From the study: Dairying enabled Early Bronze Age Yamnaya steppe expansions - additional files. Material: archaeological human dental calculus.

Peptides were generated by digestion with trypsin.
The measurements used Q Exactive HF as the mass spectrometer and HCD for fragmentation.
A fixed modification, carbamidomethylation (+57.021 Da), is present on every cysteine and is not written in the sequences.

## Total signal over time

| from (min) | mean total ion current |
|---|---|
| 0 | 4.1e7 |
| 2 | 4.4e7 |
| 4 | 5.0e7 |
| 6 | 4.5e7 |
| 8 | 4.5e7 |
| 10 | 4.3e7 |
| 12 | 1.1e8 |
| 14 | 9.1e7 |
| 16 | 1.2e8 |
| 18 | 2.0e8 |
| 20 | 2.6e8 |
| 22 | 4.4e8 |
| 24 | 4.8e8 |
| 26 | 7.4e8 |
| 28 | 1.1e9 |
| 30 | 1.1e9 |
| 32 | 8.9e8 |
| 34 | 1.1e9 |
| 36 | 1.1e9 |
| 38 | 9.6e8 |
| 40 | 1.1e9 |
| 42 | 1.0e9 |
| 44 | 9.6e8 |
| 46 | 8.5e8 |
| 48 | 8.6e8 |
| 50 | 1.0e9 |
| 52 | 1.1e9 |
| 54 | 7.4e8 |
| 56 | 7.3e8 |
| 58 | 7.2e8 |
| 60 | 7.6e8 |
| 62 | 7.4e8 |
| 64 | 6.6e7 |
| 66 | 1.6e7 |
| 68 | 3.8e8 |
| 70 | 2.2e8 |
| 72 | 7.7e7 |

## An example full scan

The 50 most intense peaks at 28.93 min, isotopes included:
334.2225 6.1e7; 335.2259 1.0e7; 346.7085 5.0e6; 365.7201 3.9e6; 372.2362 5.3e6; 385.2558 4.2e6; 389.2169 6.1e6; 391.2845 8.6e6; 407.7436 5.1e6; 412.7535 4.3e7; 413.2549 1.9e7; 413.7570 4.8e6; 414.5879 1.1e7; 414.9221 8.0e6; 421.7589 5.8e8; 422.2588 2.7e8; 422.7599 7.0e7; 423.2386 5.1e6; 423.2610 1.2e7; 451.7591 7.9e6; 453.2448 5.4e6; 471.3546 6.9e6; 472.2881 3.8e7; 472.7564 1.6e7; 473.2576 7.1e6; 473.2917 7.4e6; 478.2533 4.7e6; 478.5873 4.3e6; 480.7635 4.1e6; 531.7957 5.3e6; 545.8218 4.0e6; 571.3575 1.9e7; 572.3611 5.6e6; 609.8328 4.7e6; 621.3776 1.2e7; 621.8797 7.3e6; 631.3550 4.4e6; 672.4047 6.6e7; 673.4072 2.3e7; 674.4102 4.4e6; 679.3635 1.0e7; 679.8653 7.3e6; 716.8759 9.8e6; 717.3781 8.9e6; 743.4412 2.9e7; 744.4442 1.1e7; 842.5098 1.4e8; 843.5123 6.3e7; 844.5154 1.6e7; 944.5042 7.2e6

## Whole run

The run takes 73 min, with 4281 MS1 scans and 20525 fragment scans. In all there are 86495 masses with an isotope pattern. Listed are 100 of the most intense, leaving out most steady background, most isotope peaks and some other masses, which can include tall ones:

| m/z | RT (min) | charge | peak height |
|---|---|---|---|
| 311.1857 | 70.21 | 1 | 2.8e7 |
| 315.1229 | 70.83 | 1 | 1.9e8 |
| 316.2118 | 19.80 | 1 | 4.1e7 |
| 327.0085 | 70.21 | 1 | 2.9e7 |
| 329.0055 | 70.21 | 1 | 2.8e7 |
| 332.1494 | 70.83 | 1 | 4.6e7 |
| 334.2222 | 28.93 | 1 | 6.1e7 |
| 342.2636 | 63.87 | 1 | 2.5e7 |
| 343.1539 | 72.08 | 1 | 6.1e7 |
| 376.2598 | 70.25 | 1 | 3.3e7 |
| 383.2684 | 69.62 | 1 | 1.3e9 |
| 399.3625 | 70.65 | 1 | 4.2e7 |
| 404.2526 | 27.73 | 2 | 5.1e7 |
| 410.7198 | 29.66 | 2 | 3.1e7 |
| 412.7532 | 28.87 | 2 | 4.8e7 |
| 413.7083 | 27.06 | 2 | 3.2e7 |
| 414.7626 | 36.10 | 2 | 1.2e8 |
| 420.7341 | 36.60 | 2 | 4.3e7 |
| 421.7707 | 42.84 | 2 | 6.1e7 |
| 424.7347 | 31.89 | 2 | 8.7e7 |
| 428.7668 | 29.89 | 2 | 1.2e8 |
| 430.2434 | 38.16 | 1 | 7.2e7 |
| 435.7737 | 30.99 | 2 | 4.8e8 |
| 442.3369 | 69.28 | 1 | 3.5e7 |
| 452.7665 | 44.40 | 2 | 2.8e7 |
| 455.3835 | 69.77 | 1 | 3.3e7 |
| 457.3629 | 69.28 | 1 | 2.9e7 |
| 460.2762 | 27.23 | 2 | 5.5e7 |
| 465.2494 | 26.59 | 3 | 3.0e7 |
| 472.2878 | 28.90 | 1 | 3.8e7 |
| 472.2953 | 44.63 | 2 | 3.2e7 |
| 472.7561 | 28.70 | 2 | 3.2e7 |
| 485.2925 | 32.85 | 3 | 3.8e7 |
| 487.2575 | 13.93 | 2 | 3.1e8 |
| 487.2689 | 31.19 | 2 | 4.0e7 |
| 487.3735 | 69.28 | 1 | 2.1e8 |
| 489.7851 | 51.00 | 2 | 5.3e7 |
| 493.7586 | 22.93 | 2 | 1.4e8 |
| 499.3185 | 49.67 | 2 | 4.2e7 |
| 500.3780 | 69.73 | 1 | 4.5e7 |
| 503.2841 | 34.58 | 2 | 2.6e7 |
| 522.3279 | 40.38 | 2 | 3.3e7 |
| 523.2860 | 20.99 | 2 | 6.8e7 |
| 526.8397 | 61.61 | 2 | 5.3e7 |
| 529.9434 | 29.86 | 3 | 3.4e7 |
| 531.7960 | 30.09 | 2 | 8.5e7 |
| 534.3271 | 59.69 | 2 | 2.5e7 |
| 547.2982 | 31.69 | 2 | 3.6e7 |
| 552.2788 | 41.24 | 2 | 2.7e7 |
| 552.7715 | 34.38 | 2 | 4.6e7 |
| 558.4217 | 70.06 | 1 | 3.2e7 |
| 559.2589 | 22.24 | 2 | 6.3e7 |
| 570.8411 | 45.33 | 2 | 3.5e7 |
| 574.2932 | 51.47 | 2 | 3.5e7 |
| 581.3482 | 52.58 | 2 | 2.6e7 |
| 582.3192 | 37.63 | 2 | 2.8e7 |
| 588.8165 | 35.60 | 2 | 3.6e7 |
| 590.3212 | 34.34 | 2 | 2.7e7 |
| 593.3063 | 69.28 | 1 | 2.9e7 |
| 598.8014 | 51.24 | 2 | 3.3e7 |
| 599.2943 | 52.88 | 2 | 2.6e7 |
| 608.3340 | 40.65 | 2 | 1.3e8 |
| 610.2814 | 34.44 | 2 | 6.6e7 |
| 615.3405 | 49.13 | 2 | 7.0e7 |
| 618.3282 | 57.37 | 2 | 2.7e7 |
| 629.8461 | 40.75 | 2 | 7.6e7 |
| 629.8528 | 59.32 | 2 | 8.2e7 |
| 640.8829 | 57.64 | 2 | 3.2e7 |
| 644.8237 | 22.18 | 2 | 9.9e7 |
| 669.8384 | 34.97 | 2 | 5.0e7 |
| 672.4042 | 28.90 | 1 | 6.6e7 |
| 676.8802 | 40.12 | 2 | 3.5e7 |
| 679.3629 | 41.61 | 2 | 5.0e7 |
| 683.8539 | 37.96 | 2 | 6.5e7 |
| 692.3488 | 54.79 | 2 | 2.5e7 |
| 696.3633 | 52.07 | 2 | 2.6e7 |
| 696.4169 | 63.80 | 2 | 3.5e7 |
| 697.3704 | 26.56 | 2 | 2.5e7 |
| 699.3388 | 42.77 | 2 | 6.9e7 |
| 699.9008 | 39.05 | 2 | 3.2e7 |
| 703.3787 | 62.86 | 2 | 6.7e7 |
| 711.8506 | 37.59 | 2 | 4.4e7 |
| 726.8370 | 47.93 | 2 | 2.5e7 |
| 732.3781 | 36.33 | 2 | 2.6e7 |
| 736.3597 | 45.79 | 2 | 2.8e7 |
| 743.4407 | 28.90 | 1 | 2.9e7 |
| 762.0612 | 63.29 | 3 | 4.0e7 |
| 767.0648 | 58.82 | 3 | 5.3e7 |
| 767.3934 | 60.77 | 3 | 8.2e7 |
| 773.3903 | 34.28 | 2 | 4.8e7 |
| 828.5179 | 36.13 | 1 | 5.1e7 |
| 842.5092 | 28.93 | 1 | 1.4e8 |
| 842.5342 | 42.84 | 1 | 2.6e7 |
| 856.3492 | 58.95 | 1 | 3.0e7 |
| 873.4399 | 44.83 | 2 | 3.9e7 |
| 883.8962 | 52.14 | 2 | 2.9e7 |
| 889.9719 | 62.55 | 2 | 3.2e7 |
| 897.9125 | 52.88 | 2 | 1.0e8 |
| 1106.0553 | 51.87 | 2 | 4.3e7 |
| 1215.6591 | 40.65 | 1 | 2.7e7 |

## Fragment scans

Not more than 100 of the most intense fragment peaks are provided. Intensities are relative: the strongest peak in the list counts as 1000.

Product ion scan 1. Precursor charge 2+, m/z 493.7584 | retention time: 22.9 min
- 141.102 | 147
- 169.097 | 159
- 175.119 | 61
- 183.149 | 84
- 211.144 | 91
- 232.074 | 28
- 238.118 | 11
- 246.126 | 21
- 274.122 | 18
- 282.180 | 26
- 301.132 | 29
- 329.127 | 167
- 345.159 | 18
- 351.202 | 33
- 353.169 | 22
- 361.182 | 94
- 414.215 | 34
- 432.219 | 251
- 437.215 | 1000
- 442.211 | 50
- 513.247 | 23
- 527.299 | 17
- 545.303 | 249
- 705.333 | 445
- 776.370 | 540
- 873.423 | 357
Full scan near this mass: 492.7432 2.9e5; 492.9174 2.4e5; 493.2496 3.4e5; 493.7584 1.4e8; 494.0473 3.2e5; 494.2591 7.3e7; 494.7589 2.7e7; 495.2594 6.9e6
ID: IPACIAGER (high, 99%)
Protein: Neutrophil defensin 3 (DEFA3, P59666) (or a close relative)
Peaks accounted for:
mz,ion
175.12,y1
361.18,y3
432.22,y4
545.30,y5
705.33,y6
353.17,y6 2+
776.37,y7
873.42,y8
437.22,y8 2+
211.14,b2
282.18,b3
442.21,b4
183.15,a2
414.22,a4
141.10,internal PA-CO
169.10,internal PA
232.07,internal AC
246.13,internal CI-CO
274.12,internal CI
329.13,internal PAC
345.16,internal ACI
513.25,internal PACIA

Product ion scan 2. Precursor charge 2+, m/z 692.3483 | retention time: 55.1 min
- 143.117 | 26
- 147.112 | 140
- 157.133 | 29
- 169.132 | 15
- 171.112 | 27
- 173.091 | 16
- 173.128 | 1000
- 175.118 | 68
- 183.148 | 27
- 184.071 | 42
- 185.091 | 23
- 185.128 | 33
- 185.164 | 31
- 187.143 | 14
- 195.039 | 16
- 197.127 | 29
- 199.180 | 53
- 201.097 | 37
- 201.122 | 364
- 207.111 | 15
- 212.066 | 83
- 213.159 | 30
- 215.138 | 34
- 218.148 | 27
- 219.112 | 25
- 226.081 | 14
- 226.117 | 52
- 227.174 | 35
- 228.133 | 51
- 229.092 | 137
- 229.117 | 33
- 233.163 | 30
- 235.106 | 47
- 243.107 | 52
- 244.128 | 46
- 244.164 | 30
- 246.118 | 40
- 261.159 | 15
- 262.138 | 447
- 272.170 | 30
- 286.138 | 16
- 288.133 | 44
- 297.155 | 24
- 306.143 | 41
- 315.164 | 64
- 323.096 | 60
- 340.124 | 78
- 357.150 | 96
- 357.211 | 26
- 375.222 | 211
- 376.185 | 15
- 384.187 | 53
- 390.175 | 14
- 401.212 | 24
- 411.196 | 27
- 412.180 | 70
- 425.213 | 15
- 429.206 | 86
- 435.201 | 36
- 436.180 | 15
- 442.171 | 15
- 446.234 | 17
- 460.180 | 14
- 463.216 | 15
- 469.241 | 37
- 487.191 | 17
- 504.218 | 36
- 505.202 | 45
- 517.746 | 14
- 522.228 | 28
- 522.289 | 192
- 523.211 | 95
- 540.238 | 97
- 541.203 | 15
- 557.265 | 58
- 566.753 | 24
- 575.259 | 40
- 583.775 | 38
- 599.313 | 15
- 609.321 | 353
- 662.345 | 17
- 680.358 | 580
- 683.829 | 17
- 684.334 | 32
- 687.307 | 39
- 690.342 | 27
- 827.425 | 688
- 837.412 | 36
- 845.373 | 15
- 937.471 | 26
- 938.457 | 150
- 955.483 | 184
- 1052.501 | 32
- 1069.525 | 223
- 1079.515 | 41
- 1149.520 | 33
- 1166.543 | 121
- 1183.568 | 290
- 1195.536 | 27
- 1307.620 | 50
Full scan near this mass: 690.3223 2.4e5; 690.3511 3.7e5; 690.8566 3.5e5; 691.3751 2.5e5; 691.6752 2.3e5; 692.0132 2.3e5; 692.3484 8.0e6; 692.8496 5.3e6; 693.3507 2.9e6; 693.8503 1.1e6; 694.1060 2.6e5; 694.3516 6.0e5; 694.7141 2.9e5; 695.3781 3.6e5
ID: SLNNQFASFIDK (high, 99%)
Protein: Keratin, type II cytoskeletal 1 (KRT1, P04264) (or a close relative), a common contaminant
Peaks accounted for:
mz,ion
147.11,y1
262.14,y2
375.22,y3
522.29,y4
609.32,y5
680.36,y6
827.43,y7
955.48,y8
1069.53,y9
1183.57,y10
201.12,b2
315.16,b3
429.21,b4
557.27,b5
244.13,y2-H2O
357.21,y3-H2O
662.35,y6-H2O
937.47,y8-H2O
938.46,y8-NH3
469.24,y8-H2O 2+
1052.50,y9-NH3
1166.54,y10-NH3
583.78,y10-NH3 2+
297.16,b3-H2O
411.20,b4-H2O
412.18,b4-NH3
540.24,b5-NH3
687.31,b6-NH3
845.37,b8-NH3
173.13,a2
401.21,a4
683.83,precursor-NH3 2+
201.10,internal NN-CO
207.11,internal SF-CO
219.11,internal FA
228.13,internal LN
229.09,internal NN
229.12,internal ID
233.16,internal FI-CO
235.11,internal SF
243.11,internal NQ
261.16,internal FI
288.13,internal FAS-H2O
306.14,internal FAS
357.15,internal NNQ
376.19,internal FID
390.18,internal NQF
463.22,internal SFID
504.22,internal NNQF

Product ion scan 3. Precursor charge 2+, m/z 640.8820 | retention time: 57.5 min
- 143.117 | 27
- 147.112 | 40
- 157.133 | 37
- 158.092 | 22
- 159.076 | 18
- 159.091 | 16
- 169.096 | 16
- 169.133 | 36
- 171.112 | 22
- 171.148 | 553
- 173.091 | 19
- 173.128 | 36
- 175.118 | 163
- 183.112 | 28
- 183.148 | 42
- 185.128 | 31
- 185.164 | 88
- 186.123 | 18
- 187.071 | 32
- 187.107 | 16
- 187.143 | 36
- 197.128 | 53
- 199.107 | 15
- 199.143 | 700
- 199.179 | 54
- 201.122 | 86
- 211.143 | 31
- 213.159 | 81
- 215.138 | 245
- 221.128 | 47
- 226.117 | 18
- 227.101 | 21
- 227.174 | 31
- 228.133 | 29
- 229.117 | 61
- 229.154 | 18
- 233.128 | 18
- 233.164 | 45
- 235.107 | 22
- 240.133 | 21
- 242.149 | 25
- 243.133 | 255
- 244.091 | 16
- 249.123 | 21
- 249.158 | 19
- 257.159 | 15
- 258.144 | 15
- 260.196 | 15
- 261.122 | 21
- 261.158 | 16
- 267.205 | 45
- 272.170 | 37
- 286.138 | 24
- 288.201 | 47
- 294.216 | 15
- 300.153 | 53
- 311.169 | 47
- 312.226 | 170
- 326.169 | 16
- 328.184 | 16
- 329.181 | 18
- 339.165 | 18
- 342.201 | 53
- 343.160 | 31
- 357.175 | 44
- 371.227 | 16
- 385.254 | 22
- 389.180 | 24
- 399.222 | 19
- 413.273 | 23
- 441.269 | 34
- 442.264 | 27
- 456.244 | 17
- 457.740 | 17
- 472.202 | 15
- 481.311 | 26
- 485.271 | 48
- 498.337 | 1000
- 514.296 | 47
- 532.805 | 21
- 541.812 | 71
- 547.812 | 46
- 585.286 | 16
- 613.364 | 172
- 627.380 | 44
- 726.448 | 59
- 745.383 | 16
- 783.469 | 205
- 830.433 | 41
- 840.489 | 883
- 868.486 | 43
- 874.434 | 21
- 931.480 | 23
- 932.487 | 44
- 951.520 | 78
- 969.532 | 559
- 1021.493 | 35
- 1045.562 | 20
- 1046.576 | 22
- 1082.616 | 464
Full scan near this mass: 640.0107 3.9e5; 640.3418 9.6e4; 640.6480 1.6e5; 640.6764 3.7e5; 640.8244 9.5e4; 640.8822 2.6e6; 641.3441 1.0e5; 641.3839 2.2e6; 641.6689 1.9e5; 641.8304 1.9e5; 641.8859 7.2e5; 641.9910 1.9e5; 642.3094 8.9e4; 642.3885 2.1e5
ID: VVLEGGIDPILR (high, 99%)
Protein: Myeloperoxidase (MPO, P05164)
Peaks accounted for:
mz,ion
175.12,y1
288.20,y2
498.34,y4
613.36,y5
726.45,y6
783.47,y7
840.49,y8
969.53,y9
485.27,y9 2+
1082.62,y10
541.81,y10 2+
199.14,b2
312.23,b3
441.27,b4
158.09,y1-NH3
481.31,y4-NH3
951.52,y9-H2O
532.81,y10-H2O 2+
294.22,b3-H2O
171.15,a2
413.27,a4
143.12,internal GI-CO
159.08,internal EG-CO
171.11,internal GI
183.15,internal PI-CO
185.16,internal VL-CO
187.07,internal EG
199.18,internal IL-CO
201.12,internal ID-CO
211.14,internal PI
213.16,internal VL
215.14,internal LE-CO
227.17,internal IL
228.13,internal GGI
229.12,internal ID
243.13,internal LE
244.09,internal EGG
286.14,internal GID
300.15,internal LEG
326.17,internal IDP
342.20,internal VLE
343.16,internal GGID
357.18,internal LEGG
399.22,internal VLEG

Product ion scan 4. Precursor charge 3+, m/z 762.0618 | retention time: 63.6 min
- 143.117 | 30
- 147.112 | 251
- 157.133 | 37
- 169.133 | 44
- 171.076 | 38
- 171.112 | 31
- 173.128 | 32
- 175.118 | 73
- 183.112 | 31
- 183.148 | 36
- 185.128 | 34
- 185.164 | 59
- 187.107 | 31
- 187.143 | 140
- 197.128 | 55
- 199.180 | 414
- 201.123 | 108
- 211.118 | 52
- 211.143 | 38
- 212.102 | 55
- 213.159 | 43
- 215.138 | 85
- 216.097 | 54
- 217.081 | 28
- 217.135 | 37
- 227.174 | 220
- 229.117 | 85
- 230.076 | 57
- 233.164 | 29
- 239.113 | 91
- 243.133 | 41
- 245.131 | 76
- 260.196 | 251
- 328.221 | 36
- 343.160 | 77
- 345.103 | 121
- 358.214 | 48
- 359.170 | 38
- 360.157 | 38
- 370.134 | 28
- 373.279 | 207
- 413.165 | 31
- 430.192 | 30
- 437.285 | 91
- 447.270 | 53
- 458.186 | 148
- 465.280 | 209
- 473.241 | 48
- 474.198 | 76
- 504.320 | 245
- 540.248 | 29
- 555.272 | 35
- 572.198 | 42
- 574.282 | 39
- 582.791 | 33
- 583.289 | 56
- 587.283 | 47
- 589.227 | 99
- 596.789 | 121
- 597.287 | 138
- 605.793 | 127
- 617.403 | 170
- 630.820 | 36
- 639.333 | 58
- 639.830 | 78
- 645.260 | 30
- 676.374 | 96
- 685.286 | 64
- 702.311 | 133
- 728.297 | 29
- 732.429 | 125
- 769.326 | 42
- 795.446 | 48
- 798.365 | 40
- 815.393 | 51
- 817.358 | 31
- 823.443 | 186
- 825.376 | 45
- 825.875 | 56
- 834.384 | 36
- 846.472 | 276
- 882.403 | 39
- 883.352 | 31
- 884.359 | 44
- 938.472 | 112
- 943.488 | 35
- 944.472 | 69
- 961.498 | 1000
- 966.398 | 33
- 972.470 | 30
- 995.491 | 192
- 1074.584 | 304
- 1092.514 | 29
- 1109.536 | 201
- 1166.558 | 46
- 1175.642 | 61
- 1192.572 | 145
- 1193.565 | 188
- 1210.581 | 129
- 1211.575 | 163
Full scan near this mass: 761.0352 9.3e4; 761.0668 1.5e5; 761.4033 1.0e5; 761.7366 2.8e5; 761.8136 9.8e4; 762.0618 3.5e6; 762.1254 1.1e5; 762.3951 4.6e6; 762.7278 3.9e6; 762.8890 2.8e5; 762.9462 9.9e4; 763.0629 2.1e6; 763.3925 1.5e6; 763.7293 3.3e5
ID: IITHPNFN[+0.9840]GNTLDNDIMLIK (high, 99%)
Protein: Trypsin (P00761, Sus scrofa), a common contaminant
Peaks accounted for:
mz,ion
147.11,y1
260.20,y2
373.28,y3
187.14,y3 2+
504.32,y4
617.40,y5
732.43,y6
846.47,y7
961.50,y8
1074.58,y9
227.17,b2
328.22,b3
465.28,b4
676.37,b6
823.44,b7
938.47,b8
995.49,b9
1109.54,b10
555.27,b10 2+
1210.58,b11
605.79,b11 2+
834.38,b15 2+
943.49,y8-H2O
944.47,y8-NH3
447.27,b4-H2O
1092.51,b10-NH3
1192.57,b11-H2O
1193.57,b11-NH3
596.79,b11-H2O 2+
825.38,b15-H2O 2+
825.88,b15-NH3 2+
199.18,a2
437.29,a4
795.45,a7
197.13,internal IT-H2O
201.12,internal LD-CO
211.12,internal TH-CO
212.10,internal PN
215.14,internal IT
216.10,internal NT
217.14,internal IM-CO
229.12,internal LD
230.08,internal DN
239.11,internal TH
245.13,internal IM
343.16,internal LDN
345.10,internal DND
358.21,internal IML
359.17,internal PNF
360.16,internal DIM
458.19,internal LDND
473.24,internal DIML
474.20,internal PNFN[+0.9840]
645.26,internal PNFN[+0.9840]GN
597.29,b11-H2O 2+ isotope
1211.58,b11 isotope

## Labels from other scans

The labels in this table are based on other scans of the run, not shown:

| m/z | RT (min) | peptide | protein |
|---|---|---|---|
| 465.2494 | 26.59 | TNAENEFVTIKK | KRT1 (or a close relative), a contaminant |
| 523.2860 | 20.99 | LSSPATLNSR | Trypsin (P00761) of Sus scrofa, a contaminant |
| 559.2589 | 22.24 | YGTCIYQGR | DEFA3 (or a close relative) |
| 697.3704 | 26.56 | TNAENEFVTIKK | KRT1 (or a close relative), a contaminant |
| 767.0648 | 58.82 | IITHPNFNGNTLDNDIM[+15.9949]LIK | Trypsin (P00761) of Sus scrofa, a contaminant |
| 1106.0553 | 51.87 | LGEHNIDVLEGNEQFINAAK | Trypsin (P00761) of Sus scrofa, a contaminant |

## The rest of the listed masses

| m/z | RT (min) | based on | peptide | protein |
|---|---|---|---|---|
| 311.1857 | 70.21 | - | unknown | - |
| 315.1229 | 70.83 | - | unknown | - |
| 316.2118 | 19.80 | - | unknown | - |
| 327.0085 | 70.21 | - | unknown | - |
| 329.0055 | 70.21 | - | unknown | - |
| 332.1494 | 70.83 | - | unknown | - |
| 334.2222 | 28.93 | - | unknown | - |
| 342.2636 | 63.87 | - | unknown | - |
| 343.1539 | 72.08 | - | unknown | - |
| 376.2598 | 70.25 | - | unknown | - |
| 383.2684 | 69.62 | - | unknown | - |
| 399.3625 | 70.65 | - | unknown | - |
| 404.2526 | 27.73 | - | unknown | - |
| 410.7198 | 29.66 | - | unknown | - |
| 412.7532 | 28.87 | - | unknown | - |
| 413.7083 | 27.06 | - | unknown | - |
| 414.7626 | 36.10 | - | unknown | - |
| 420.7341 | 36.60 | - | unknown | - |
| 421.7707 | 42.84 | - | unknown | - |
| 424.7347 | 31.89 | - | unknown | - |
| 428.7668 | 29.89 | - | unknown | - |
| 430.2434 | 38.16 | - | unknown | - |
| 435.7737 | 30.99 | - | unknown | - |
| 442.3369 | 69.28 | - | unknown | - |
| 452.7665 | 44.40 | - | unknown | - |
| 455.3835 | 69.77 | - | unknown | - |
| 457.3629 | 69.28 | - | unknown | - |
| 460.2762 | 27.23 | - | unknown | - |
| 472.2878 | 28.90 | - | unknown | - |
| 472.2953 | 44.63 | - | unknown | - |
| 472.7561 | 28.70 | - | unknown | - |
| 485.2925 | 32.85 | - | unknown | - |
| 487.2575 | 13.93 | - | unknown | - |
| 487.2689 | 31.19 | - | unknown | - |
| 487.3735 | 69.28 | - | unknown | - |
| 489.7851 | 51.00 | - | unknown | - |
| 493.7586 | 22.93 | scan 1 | IPACIAGER | DEFA3 (or a close relative) |
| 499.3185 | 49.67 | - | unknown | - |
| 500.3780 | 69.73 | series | likely a PEG-type polymer or detergent, in a series with steps of C2H4O | - |
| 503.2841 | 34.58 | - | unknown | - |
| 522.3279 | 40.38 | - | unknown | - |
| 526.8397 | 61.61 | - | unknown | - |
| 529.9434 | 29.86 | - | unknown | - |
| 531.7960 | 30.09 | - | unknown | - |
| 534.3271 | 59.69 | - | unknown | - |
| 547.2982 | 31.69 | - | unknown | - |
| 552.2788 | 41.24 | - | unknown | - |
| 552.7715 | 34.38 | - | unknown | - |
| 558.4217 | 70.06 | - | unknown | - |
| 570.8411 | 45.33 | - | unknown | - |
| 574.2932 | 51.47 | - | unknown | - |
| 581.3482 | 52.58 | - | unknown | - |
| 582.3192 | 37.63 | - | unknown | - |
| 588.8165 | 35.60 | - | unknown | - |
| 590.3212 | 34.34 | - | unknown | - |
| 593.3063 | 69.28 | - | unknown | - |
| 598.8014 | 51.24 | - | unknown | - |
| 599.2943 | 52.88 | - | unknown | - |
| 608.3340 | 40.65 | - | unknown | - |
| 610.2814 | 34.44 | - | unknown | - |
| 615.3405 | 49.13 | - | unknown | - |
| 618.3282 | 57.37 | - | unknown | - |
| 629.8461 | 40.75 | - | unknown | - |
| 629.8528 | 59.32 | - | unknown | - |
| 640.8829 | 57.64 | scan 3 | VVLEGGIDPILR | MPO |
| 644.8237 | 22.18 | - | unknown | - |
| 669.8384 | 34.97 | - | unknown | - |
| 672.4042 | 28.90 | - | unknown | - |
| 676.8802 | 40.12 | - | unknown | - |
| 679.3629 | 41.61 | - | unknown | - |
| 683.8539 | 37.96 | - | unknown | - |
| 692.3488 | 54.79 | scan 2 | SLNNQFASFIDK | KRT1 (or a close relative), a contaminant |
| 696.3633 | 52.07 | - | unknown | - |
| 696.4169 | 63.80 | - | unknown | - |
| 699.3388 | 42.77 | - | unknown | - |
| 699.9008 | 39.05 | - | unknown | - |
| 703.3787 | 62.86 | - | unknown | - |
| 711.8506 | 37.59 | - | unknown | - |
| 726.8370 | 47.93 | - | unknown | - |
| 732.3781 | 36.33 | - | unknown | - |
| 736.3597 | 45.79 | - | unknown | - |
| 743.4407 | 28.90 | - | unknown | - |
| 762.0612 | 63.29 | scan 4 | IITHPNFN[+0.9840]GNTLDNDIMLIK | Trypsin (P00761) of Sus scrofa, a contaminant |
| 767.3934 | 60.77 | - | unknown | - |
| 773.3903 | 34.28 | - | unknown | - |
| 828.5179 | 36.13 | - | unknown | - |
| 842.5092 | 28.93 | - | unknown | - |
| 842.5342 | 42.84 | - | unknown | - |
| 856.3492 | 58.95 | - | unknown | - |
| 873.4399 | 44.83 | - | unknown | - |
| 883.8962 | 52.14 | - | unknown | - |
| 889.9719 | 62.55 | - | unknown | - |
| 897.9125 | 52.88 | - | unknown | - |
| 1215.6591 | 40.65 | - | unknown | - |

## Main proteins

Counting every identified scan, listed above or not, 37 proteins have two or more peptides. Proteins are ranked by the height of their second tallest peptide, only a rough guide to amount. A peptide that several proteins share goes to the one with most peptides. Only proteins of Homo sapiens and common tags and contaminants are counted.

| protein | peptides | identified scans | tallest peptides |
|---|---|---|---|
| Trypsin (P00761, Sus scrofa), a common contaminant | 6 | 40 | 5.8e8 1.9e8 8.2e7 |
| Neutrophil defensin 3 (DEFA3, P59666) (or a close relative) | 5 | 18 | 1.4e8 6.3e7 1.4e7 |
| Keratin, type II cytoskeletal 1 (KRT1, P04264), a common contaminant | 27 | 77 | 4.8e7 3.0e7 2.5e7 |
| Protein S100-A8 (S100A8, P05109) | 5 | 14 | 4.5e7 1.8e7 8.9e6 |
| Myeloperoxidase (MPO, P05164) | 14 | 37 | 3.2e7 1.7e7 9.0e6 |
| Keratin, type I cytoskeletal 9 (KRT9, P35527), a common contaminant | 16 | 33 | 2.5e7 1.7e7 9.7e6 |
| Alpha-1-antitrypsin (SERPINA1, P01009) | 9 | 36 | 2.2e7 1.4e7 1.1e7 |
| Protein S100-A9 (S100A9, P06702) | 8 | 24 | 1.5e7 1.3e7 8.7e6 |
| Keratin, type I cytoskeletal 10 (KRT10, P13645), a common contaminant | 16 | 21 | 1.4e7 7.1e6 3.8e6 |
| ATP synthase F(1) complex subunit beta, mitochondrial (ATP5F1B, P06576) | 3 | 7 | 1.0e7 6.3e6 1.7e6 |
| Prolactin-inducible protein (PIP, P12273) | 5 | 11 | 5.3e6 5.3e6 2.0e6 |
| Albumin (ALB, P02768) | 10 | 16 | 5.5e6 5.1e6 4.5e6 |
| Antithrombin-III (SERPINC1, P01008) | 6 | 21 | 2.0e7 4.6e6 2.8e6 |
| Lysozyme C (LYZ, P61626) | 5 | 6 | 1.2e7 3.9e6 9.3e5 |
| Azurocidin (AZU1, P20160) | 3 | 3 | 1.4e7 3.7e6 0 |
| Cathepsin G (CTSG, P08311) | 6 | 9 | 4.2e6 2.8e6 2.8e6 |
| Eosinophil cationic protein (RNASE3, P12724) | 3 | 7 | 1.5e7 2.8e6 2.6e6 |
| Collagen alpha-2(I) chain (COL1A2, P08123) | 5 | 5 | 2.7e6 2.3e6 5.6e5 |
| Resistin (RETN, Q9HD89) | 2 | 4 | 5.4e6 2.2e6 |
| Bactericidal permeability-increasing protein (BPI, P17213) | 3 | 3 | 1.2e7 2.1e6 3.3e4 |
| Keratin, type I cytoskeletal 14 (KRT14, P02533), a common contaminant | 6 | 7 | 4.2e6 2.0e6 1.5e6 |
| Neutrophil elastase (ELANE, P08246) | 2 | 4 | 3.9e6 2.0e6 |
| Collagen alpha-1(I) chain (COL1A1, P02452) | 12 | 14 | 2.8e6 1.7e6 1.1e6 |
| Keratin, type II cytoskeletal 6A (KRT6A, P02538) (or a close relative), a common contaminant | 4 | 4 | 1.9e6 1.7e6 1.5e6 |
| Complement C3 (C3, P01024) | 3 | 3 | 2.2e6 1.5e6 8.3e5 |
| Keratin, type II cytoskeletal 2 epidermal (KRT2, P35908), a common contaminant | 6 | 6 | 1.9e6 1.4e6 1.0e6 |
| Alpha-1-antichymotrypsin (SERPINA3, P01011) | 4 | 5 | 1.4e6 1.2e6 1.1e6 |
| Histone H4 (H4C1, P62805) | 2 | 2 | 5.6e6 1.2e6 |
| Ovalbumin (SERPINB14, P01012, Gallus gallus), a common contaminant | 5 | 6 | 7.0e6 1.1e6 7.5e5 |
| Lactotransferrin (LTF, P02788) | 3 | 4 | 1.9e6 1.1e6 7.1e4 |
| Leukocyte elastase inhibitor (SERPINB1, P30740) | 2 | 2 | 1.8e6 1.1e6 |
| Antileukoproteinase (SLPI, P03973) | 2 | 2 | 3.7e6 9.5e5 |
| Keratin, type II cytoskeletal 5 (KRT5, P13647), a common contaminant | 7 | 7 | 1.9e6 8.4e5 6.2e5 |
| Immunoglobulin heavy constant mu (IGHM, P01871) (or a close relative) | 3 | 4 | 6.2e5 5.4e5 4.8e5 |
| Keratin, type I cytoskeletal 16 (KRT16, P08779), a common contaminant | 2 | 2 | 6.0e5 4.9e5 |
| Peptidoglycan recognition protein 1 (PGLYRP1, O75594) | 2 | 3 | 2.8e6 3.6e5 |
| Keratin, type I cytoskeletal 15 (KRT15, P19012), a common contaminant | 2 | 2 | 5.3e5 3.4e5 |